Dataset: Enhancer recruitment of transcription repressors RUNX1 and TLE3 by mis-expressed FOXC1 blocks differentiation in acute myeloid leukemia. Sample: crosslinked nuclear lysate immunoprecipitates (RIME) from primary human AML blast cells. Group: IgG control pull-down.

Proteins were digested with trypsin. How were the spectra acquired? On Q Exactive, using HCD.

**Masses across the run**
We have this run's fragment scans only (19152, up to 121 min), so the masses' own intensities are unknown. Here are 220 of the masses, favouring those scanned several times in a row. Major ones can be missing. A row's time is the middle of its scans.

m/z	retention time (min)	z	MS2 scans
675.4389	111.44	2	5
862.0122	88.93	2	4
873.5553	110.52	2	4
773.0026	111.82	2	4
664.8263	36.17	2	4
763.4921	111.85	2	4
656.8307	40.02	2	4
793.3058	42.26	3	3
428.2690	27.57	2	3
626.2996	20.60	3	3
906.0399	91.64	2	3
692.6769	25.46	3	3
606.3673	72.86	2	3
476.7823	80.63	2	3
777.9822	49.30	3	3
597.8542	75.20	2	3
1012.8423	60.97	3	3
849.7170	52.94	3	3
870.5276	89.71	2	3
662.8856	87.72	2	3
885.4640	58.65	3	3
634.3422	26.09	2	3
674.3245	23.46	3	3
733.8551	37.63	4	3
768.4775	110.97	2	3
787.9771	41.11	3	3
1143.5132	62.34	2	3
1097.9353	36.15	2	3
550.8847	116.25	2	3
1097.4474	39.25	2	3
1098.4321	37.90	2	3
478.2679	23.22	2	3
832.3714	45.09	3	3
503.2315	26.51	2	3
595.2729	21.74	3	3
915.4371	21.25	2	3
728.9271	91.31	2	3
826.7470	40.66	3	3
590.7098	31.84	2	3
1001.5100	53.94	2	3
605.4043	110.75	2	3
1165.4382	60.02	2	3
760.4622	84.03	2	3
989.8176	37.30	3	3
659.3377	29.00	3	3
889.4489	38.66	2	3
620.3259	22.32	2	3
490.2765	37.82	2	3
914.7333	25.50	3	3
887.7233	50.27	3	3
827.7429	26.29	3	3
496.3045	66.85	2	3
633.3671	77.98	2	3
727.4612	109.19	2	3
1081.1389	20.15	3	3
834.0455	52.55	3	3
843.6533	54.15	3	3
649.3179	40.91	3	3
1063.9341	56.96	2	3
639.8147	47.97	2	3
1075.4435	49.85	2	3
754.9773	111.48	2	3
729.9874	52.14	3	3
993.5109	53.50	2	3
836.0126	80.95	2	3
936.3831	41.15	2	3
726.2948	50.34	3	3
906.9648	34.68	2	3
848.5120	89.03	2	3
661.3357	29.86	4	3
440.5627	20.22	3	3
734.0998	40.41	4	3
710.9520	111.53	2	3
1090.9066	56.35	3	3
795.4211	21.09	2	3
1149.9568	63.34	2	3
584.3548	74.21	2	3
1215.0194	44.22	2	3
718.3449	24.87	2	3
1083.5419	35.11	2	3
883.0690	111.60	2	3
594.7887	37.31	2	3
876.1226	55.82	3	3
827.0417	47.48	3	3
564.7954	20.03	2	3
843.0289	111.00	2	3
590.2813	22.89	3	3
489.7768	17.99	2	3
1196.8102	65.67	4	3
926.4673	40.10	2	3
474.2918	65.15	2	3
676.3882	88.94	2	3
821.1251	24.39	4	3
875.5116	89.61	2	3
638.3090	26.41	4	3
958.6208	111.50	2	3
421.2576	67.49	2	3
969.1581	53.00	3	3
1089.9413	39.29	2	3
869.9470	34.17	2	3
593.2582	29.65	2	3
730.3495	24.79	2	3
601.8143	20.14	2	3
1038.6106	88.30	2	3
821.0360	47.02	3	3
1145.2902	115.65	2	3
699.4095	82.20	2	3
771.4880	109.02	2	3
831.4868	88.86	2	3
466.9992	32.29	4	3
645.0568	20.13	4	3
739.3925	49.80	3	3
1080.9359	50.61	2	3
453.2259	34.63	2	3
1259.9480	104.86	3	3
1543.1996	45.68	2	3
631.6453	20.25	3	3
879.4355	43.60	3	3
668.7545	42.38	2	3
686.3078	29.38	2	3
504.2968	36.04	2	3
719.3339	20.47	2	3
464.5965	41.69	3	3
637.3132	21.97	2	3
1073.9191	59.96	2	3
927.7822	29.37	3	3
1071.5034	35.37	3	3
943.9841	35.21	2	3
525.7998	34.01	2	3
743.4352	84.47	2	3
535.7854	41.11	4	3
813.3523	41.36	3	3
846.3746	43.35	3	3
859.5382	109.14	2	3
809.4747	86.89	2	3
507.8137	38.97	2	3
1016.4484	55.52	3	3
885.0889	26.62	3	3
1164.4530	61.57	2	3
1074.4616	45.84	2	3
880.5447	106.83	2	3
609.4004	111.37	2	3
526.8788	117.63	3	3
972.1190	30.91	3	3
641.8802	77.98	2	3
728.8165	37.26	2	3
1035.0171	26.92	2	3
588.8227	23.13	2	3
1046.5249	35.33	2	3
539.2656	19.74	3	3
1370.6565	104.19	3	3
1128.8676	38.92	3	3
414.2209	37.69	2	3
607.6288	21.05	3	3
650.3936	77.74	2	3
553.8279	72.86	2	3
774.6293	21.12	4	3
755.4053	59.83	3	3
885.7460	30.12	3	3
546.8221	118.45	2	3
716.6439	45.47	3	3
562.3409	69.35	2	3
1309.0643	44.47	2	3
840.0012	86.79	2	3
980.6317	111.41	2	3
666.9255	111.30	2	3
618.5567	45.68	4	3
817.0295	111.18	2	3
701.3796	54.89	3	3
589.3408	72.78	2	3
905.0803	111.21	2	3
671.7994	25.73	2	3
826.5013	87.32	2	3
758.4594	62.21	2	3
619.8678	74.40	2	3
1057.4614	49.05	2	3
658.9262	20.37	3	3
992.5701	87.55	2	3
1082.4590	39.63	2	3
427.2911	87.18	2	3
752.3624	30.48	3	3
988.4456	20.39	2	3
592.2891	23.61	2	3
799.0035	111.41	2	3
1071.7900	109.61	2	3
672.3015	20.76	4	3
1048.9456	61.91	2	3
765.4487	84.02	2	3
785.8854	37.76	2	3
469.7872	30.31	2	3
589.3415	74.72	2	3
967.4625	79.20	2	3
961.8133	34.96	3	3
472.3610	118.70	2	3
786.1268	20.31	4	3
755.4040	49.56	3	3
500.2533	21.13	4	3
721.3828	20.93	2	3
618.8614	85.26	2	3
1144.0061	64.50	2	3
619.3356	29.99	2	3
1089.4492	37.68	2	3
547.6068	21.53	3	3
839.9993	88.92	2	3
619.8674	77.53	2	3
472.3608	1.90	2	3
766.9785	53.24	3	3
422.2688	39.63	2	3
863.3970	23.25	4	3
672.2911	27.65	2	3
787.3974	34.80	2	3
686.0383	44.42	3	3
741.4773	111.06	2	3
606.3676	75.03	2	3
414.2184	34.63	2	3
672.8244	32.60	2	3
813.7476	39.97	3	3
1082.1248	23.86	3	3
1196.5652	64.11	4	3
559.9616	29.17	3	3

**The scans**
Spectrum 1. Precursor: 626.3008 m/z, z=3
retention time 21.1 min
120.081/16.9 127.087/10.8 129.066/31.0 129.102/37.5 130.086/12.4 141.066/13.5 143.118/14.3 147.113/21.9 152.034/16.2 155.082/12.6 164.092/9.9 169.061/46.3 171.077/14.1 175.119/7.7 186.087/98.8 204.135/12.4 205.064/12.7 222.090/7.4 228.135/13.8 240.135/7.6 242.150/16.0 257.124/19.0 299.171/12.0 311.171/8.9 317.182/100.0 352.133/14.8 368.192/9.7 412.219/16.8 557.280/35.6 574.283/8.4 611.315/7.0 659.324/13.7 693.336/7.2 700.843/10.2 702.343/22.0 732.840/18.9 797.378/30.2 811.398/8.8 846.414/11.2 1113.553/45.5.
What it could be:
* GQAGVM[+15.9949]GFP[+15.9949]GP[+15.9949]KGAAGEP[+15.9949]GK [favoured]
Protein: Collagen alpha-1(I) chain (COL1A1, P02452), if the peptide is right
Matched peaks: 147.113 -> y1 +K | 204.135 -> y2 +G | 317.182 -> y3 +P[+15.9949] | 574.283 -> y6 +AGE | 702.343 -> y8 +GA | 1113.553 -> y12 | 557.280 -> y12^2+ | 659.324 -> y14^2+ +GF | 732.840 -> y15^2+ +M[+15.9949] | 846.414 -> y18^2+ +AGV | 186.087 -> b2 +GQ | 257.124 -> b3 +A | 129.102 -> y1-H2O | 130.086 -> y1-NH3 | 299.171 -> y3-H2O | 700.843 -> y15-CH4SO^2+ | 169.061 -> b2-NH3 | 129.066 -> internal AG | 171.077 -> internal P[+15.9949]G | 205.064 -> internal M[+15.9949]G | 228.135 -> internal AGV | 242.150 -> internal P[+15.9949]K | 352.133 -> internal M[+15.9949]GF | 412.219 -> internal P[+15.9949]GP[+15.9949]K | 120.081 -> immonium F

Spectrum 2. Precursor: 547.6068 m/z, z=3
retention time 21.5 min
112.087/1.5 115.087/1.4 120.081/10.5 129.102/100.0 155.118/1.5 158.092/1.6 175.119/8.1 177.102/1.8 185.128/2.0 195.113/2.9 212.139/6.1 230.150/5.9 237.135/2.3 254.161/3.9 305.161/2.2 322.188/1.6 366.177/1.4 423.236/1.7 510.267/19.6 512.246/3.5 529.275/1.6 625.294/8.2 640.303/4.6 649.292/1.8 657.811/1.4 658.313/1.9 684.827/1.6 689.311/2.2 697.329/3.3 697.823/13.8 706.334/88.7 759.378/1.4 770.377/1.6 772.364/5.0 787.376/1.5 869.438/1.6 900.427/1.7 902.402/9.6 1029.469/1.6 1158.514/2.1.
What it could be:
* TKPREEQFN[+0.9840]STFR [secure]
Protein: Immunoglobulin heavy constant gamma 2 (IGHG2, P01859)
Matched peaks: 175.119 -> y1 +R | 322.188 -> y2 +F | 423.236 -> y3 +T | 510.267 -> y4 +S | 625.294 -> y5 +N[+0.9840] | 772.364 -> y6 +F | 900.427 -> y7 +Q | 1029.469 -> y8 +E | 1158.514 -> y9 +E | 657.811 -> y10^2+ +R | 706.334 -> y11^2+ +P | 770.377 -> y12^2+ +K | 230.150 -> b2 +TK | 869.438 -> b7 | 158.092 -> y1-NH3 | 305.161 -> y2-NH3 | 649.292 -> y10-NH3^2+ | 697.329 -> y11-H2O^2+ | 697.823 -> y11-NH3^2+ | 212.139 -> b2-H2O | 254.161 -> internal PR | 512.246 -> internal PREE | 640.303 -> internal PREEQ | 787.376 -> internal PREEQF | 112.087 -> immonium R-NH3 | 120.081 -> immonium F | 658.313 -> y10^2+ 13C

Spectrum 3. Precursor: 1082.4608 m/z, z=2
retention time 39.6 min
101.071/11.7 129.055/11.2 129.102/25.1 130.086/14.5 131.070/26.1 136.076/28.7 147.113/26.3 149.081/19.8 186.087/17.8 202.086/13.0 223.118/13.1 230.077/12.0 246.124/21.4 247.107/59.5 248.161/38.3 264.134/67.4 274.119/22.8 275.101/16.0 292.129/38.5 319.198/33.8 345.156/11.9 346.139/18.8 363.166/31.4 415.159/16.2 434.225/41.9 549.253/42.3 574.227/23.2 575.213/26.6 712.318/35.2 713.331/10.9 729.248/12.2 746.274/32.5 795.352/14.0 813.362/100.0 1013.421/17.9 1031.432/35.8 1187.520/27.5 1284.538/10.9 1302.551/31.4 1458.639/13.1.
What it could be:
* QYANDNGVDGVW[+31.9898]TYDDATK [probable]
Protein: Immunoglobulin G-binding protein G (spg, P06654, Streptococcus sp.), a common contaminant
Matched peaks: 147.113 -> y1 +K | 248.161 -> y2 +T | 319.198 -> y3 +A | 434.225 -> y4 +D | 549.253 -> y5 +D | 712.318 -> y6 +Y | 813.362 -> y7 +T | 1031.432 -> y8 +W[+31.9898] | 1187.520 -> y10 +GV | 1302.551 -> y11 +D | 1458.639 -> y13 +GV | 292.129 -> b2 +QY | 363.166 -> b3 +A | 129.102 -> y1-H2O | 130.086 -> y1-NH3 | 795.352 -> y7-H2O | 1013.421 -> y8-H2O | 1284.538 -> y11-H2O | 274.119 -> b2-H2O | 275.101 -> b2-NH3 | 345.156 -> b3-H2O | 346.139 -> b3-NH3 | 574.227 -> b5-H2O | 575.213 -> b5-NH3 | 746.274 -> b7-NH3 | 101.071 -> a1 | 264.134 -> a2 | 186.087 -> internal AN | 230.077 -> internal ND | 415.159 -> internal ANDN | 136.076 -> immonium Y

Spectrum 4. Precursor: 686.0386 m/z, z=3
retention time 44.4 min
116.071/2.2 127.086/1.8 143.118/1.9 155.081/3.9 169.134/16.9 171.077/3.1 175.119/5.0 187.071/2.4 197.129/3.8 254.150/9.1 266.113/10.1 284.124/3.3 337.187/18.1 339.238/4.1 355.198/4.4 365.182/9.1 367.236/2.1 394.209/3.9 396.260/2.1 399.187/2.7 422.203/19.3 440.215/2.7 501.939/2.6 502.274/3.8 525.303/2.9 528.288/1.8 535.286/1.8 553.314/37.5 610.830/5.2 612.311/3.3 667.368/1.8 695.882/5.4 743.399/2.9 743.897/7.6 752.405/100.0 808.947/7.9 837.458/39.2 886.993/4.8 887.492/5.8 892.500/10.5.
What it could be:
* EGPVGLP[+15.9949]GIDGRPGPIGPAGAR [probable]
Protein: Collagen alpha-2(I) chain (COL1A2, P08123)
Matched peaks: 175.119 -> y1 +R | 528.288 -> y6 | 892.500 -> y10 | 553.314 -> y12^2+ +GR | 610.830 -> y13^2+ +D | 667.368 -> y14^2+ +I | 695.882 -> y15^2+ +G | 752.405 -> y16^2+ +P[+15.9949] | 808.947 -> y17^2+ +L | 837.458 -> y18^2+ +G | 886.993 -> y19^2+ +V | 187.071 -> b2 +EG | 284.124 -> b3 +P | 440.215 -> b5 +VG | 743.399 -> y16-H2O^2+ | 743.897 -> y16-NH3^2+ | 266.113 -> b3-H2O | 365.182 -> b4-H2O | 422.203 -> b5-H2O | 535.286 -> b6-H2O | 127.086 -> internal GP-CO | 155.081 -> internal GP | 169.134 -> internal PV-CO | 171.077 -> internal P[+15.9949]G | 197.129 -> internal PV | 254.150 -> internal GPV | 367.236 -> internal PVGL | 399.187 -> internal P[+15.9949]GID | 612.311 -> internal P[+15.9949]GIDGR | 887.492 -> y19^2+ 13C

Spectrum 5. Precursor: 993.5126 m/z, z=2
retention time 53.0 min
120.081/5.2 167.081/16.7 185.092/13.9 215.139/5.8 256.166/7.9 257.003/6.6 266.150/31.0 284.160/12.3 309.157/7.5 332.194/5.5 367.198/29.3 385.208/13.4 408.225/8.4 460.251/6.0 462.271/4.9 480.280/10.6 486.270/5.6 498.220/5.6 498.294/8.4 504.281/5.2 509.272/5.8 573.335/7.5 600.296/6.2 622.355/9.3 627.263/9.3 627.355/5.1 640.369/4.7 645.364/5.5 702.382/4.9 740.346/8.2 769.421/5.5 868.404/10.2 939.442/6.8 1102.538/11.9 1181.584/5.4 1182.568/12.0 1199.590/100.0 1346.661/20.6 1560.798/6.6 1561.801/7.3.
What it could be:
* AAPSVTLFPPSSEELQANK [probable]
Protein: Immunoglobulin lambda constant 2 (IGLC2, P0DOY2) (or a close relative)
Matched peaks: 332.194 -> y3 +ANK | 460.251 -> y4 +Q | 573.335 -> y5 +L | 702.382 -> y6 +E | 1102.538 -> y10 | 1199.590 -> y11 +P | 600.296 -> y11^2+ | 1346.661 -> y12 +F | 1560.798 -> y14 +TL | 640.369 -> b7 | 1181.584 -> y11-H2O | 1182.568 -> y11-NH3 | 309.157 -> b4-H2O | 408.225 -> b5-H2O | 509.272 -> b6-H2O | 622.355 -> b7-H2O | 769.421 -> b8-H2O | 167.081 -> internal PS-H2O | 185.092 -> internal PS | 215.139 -> internal TL | 266.150 -> internal PSV-H2O | 284.160 -> internal PSV | 385.208 -> internal PSVT | 498.220 -> internal PPSSE | 498.294 -> internal PSVTL | 627.263 -> internal PPSSEE | 645.364 -> internal PSVTLF | 120.081 -> immonium F | 1561.801 -> y14 13C

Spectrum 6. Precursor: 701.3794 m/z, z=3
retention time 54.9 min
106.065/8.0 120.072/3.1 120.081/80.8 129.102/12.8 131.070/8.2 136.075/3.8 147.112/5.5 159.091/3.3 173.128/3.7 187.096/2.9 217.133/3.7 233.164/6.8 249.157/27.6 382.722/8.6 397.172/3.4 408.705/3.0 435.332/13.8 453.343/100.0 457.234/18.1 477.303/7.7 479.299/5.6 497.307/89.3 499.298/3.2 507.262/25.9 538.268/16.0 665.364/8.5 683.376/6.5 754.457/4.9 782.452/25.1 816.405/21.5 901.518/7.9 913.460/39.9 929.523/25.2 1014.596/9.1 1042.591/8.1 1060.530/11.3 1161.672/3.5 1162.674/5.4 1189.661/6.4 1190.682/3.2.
What it could be:
* RTVAAPSVFIFPPSDEQLK [probable]
Protein: Immunoglobulin kappa constant (IGKC, P01834)
Matched peaks: 147.112 -> y1 +K | 816.405 -> y7 | 408.705 -> y7^2+ | 913.460 -> y8 +P | 457.234 -> y8^2+ | 1060.530 -> y9 +F | 499.298 -> b5 | 683.376 -> b7 +PS | 782.452 -> b8 +V | 929.523 -> b9 +F | 1042.591 -> b10 +I | 1189.661 -> b11 +F | 129.102 -> y1-H2O | 665.364 -> b7-H2O | 382.722 -> b8-H2O^2+ | 754.457 -> a8 | 901.518 -> a9 | 1161.672 -> a11 | 397.172 -> internal PPSD | 120.081 -> immonium F

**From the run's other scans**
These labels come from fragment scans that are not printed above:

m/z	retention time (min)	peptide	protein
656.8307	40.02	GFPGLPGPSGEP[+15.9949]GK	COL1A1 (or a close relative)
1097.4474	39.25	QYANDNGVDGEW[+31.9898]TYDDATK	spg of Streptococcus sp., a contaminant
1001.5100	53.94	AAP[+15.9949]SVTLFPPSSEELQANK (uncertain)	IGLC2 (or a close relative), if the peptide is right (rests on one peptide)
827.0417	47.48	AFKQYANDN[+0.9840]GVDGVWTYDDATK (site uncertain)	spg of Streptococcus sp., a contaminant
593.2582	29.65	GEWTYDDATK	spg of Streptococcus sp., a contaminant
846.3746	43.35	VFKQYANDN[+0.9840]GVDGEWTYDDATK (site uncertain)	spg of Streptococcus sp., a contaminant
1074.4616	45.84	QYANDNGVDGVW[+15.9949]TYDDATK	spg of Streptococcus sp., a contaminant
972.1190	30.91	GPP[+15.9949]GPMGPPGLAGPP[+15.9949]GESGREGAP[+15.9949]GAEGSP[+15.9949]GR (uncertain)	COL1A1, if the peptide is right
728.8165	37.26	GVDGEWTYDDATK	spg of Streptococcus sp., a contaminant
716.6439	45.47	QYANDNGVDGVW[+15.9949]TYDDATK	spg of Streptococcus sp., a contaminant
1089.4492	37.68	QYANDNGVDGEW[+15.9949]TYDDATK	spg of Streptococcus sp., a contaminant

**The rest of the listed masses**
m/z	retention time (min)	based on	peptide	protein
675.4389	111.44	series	probably a PEG-type polymer or detergent, in a series 44.026 Da apart in neutral mass	-
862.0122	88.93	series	probably a PEG-type polymer or detergent, in a series 44.026 Da apart in neutral mass	-
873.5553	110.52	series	probably a PEG-type polymer or detergent, in a series 44.026 Da apart in neutral mass	-
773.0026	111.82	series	probably a PEG-type polymer or detergent, in a series 44.026 Da apart in neutral mass	-
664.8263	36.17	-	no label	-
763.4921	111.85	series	probably a PEG-type polymer or detergent, in a series 44.026 Da apart in neutral mass	-
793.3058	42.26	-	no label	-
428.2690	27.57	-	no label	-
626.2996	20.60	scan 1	GQAGVM[+15.9949]GFP[+15.9949]GP[+15.9949]KGAAGEP[+15.9949]GK (uncertain)	COL1A1, if the peptide is right
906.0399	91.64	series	probably a PEG-type polymer or detergent, in a series 44.026 Da apart in neutral mass	-
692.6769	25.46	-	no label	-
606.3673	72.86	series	probably a PEG-type polymer or detergent, in a series 44.026 Da apart in neutral mass	-
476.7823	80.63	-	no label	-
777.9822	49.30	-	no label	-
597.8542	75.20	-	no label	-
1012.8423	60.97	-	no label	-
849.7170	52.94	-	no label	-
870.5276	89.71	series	probably a PEG-type polymer or detergent, in a series 44.026 Da apart in neutral mass	-
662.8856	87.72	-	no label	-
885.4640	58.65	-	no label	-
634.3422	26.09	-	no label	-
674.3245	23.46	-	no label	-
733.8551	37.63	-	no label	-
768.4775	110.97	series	probably a PEG-type polymer or detergent, in a series 44.026 Da apart in neutral mass	-
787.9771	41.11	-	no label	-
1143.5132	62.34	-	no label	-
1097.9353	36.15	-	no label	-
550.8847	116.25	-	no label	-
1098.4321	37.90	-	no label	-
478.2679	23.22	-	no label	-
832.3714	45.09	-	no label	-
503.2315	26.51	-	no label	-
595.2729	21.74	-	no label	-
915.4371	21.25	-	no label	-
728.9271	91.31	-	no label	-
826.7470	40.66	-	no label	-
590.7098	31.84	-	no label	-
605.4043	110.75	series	probably a PEG-type polymer or detergent, in a series 44.026 Da apart in neutral mass	-
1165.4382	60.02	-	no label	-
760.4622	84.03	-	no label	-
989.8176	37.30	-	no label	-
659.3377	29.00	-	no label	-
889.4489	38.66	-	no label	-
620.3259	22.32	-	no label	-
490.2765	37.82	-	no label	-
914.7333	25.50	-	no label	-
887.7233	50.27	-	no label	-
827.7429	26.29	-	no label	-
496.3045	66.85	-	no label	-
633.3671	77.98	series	probably a PEG-type polymer or detergent, in a series 44.026 Da apart in neutral mass	-
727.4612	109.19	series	probably a PEG-type polymer or detergent, in a series 44.026 Da apart in neutral mass	-
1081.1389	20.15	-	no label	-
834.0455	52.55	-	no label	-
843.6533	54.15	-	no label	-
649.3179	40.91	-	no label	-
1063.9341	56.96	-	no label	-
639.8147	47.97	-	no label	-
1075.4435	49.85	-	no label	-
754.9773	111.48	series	probably a PEG-type polymer or detergent, in a series 44.026 Da apart in neutral mass	-
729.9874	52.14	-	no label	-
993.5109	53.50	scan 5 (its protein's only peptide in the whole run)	AAPSVTLFPPSSEELQANK	IGLC2 (or a close relative) (rests on one peptide)
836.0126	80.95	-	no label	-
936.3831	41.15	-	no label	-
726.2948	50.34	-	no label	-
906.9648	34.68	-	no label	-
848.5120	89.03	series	probably a PEG-type polymer or detergent, in a series 44.026 Da apart in neutral mass	-
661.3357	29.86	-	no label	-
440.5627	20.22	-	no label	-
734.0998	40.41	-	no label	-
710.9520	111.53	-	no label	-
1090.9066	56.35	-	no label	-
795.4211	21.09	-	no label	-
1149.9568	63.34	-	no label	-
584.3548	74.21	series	probably a PEG-type polymer or detergent, in a series 44.026 Da apart in neutral mass	-
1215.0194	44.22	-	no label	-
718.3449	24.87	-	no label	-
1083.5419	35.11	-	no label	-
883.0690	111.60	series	probably a PEG-type polymer or detergent, in a series 44.026 Da apart in neutral mass	-
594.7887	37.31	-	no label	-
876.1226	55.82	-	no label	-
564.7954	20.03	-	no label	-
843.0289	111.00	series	probably a PEG-type polymer or detergent, in a series 44.026 Da apart in neutral mass	-
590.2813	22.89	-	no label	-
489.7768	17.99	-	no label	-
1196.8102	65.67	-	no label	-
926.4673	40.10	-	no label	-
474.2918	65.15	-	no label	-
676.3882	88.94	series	probably a PEG-type polymer or detergent, in a series 44.026 Da apart in neutral mass	-
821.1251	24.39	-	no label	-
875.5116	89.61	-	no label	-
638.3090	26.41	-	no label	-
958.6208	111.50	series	probably a PEG-type polymer or detergent, in a series 44.026 Da apart in neutral mass	-
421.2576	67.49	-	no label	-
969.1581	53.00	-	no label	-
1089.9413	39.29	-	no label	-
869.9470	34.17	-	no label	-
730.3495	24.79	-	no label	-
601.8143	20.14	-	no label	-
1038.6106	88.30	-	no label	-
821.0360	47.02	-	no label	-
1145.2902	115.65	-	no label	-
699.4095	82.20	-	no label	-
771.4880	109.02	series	probably a PEG-type polymer or detergent, in a series 44.026 Da apart in neutral mass	-
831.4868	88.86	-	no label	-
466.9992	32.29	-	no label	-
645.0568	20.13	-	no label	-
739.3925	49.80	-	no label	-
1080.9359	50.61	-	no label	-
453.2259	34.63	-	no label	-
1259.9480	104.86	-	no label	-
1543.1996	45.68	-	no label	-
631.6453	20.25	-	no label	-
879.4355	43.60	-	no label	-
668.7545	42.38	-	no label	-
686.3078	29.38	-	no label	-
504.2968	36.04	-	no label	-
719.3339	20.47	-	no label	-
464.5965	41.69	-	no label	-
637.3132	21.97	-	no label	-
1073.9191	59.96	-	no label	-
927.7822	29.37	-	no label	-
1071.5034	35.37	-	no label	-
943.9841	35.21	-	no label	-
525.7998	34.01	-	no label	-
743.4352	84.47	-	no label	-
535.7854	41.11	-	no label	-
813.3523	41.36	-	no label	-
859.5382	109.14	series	probably a PEG-type polymer or detergent, in a series 44.026 Da apart in neutral mass	-
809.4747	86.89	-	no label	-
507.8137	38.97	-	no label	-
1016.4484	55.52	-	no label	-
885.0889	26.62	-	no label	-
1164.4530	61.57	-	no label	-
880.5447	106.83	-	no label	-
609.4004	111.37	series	probably a PEG-type polymer or detergent, in a series 44.026 Da apart in neutral mass	-
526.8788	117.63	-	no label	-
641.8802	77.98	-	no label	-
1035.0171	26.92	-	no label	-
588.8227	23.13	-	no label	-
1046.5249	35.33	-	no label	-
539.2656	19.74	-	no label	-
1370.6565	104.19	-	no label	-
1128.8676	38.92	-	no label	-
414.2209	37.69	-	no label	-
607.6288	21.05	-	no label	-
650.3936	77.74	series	probably a PEG-type polymer or detergent, in a series 44.026 Da apart in neutral mass	-
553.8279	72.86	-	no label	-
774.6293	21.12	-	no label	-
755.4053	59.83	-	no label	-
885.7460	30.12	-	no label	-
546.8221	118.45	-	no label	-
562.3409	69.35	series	probably a PEG-type polymer or detergent, in a series 44.026 Da apart in neutral mass	-
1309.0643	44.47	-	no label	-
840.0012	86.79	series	probably a PEG-type polymer or detergent, in a series 44.026 Da apart in neutral mass	-
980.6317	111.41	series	probably a PEG-type polymer or detergent, in a series 44.026 Da apart in neutral mass	-
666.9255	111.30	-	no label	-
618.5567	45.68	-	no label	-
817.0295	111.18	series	probably a PEG-type polymer or detergent, in a series 44.026 Da apart in neutral mass	-
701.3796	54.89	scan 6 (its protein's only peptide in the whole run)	RTVAAPSVFIFPPSDEQLK	IGKC (rests on one peptide)
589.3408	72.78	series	probably a PEG-type polymer or detergent, in a series 44.026 Da apart in neutral mass	-
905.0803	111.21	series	probably a PEG-type polymer or detergent, in a series 44.026 Da apart in neutral mass	-
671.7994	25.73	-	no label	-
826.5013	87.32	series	probably a PEG-type polymer or detergent, in a series 44.026 Da apart in neutral mass	-
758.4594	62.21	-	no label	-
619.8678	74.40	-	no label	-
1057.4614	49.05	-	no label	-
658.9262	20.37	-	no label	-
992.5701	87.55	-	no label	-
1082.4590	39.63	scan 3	QYANDNGVDGVW[+31.9898]TYDDATK	spg of Streptococcus sp., a contaminant
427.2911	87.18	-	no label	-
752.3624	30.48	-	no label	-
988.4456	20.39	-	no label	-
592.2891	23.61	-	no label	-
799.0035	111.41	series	probably a PEG-type polymer or detergent, in a series 44.026 Da apart in neutral mass	-
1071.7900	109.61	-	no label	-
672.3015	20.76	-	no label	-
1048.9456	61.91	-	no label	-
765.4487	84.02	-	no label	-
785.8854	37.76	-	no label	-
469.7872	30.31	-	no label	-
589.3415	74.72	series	probably a PEG-type polymer or detergent, in a series 44.026 Da apart in neutral mass	-
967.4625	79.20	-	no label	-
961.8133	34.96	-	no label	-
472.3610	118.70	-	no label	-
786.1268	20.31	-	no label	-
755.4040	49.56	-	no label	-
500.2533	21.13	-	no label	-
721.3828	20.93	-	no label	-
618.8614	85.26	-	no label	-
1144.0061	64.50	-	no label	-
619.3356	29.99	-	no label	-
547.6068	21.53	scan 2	TKPREEQFN[+0.9840]STFR	IGHG2
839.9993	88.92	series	probably a PEG-type polymer or detergent, in a series 44.026 Da apart in neutral mass	-
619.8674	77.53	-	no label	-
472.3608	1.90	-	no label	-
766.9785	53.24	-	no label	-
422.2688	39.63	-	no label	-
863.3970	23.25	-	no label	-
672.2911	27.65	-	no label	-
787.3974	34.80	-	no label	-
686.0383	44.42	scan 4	EGPVGLP[+15.9949]GIDGRPGPIGPAGAR	COL1A2
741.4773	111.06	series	probably a PEG-type polymer or detergent, in a series 44.026 Da apart in neutral mass	-
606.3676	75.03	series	probably a PEG-type polymer or detergent, in a series 44.026 Da apart in neutral mass	-
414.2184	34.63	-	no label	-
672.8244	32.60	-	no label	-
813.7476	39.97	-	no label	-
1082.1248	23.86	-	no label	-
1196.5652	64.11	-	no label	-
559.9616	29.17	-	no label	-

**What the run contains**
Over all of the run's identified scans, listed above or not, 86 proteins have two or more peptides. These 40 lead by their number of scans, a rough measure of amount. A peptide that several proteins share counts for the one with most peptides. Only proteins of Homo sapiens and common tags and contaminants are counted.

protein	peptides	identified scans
Immunoglobulin G-binding protein G (spg, P06654, Streptococcus sp.), a common contaminant	76	389
Collagen alpha-1(I) chain (COL1A1, P02452)	43	123
Keratin, type II cytoskeletal 1 (KRT1, P04264), a common contaminant	33	63
Keratin, type I cytoskeletal 9 (KRT9, P35527), a common contaminant	24	42
Keratin, type I cytoskeletal 10 (KRT10, P13645), a common contaminant	26	36
Albumin (ALB, P02769, Bos taurus), a common contaminant	23	33
Vimentin (VIM, P08670)	28	31
Collagen alpha-2(I) chain (COL1A2, P08123)	14	24
Keratin, type II cytoskeletal 2 epidermal (KRT2, P35908), a common contaminant	19	21
Immunoglobulin gamma-1 heavy chain (P0DOX5)	9	19
Keratin, type I cytoskeletal 14 (KRT14, P02533), a common contaminant	15	17
Myeloperoxidase (MPO, P05164)	13	14
Trypsin (P00761, Sus scrofa), a common contaminant	5	13
Fibrinogen beta chain (FGB, P02675)	9	10
Keratin, type II cytoskeletal 5 (KRT5, P13647), a common contaminant	8	10
Keratin, type II cytoskeletal 6A (KRT6A, P02538), a common contaminant	8	10
Moesin (MSN, P26038)	9	9
HLA class I histocompatibility antigen, A alpha chain (HLA-A, P04439)	9	9
Keratin, type I cytoskeletal 16 (KRT16, P08779), a common contaminant	8	9
Fibrinogen alpha chain (FGA, P02671)	7	9
Collagen alpha-1(III) chain (COL3A1, P02461)	5	9
Immunoglobulin heavy constant gamma 2 (IGHG2, P01859)	4	8
Histone H4 (H4C1, P62805)	7	7
Histone H2B type 1-D (H2BC5, P58876) (or a close relative)	6	7
Immunoglobulin lambda-1 light chain (P0DOX8) (or a close relative)	6	7
Immunoglobulin kappa light chain (P0DOX7) (or a close relative)	4	7
Elongation factor 1-alpha 1 (EEF1A1, P68104) (or a close relative)	6	6
Integrin alpha-X (ITGAX, P20702)	6	6
Integrin beta-2 (ITGB2, P05107)	6	6
Histone H1.5 (H1-5, P16401)	5	6
Immunoglobulin G-binding protein A (spa, P38507, Staphylococcus aureus), a common contaminant	5	6
Histone H1.4 (H1-4, P10412) (or a close relative)	5	5
Filamin-A (FLNA, P21333)	5	5
Annexin A1 (ANXA1, P04083)	5	5
E3 ubiquitin-protein ligase TRIM21 (TRIM21, P19474)	5	5
Fibrinogen gamma chain (FGG, P02679)	4	5
Actin, cytoplasmic 2 (ACTG1, P63261) (or a close relative)	4	4
Histone H2A type 1-B/E (H2AC4, P04908) (or a close relative)	4	4
Haptoglobin (HP, P00738)	4	4
Cathepsin G (CTSG, P08311)	4	4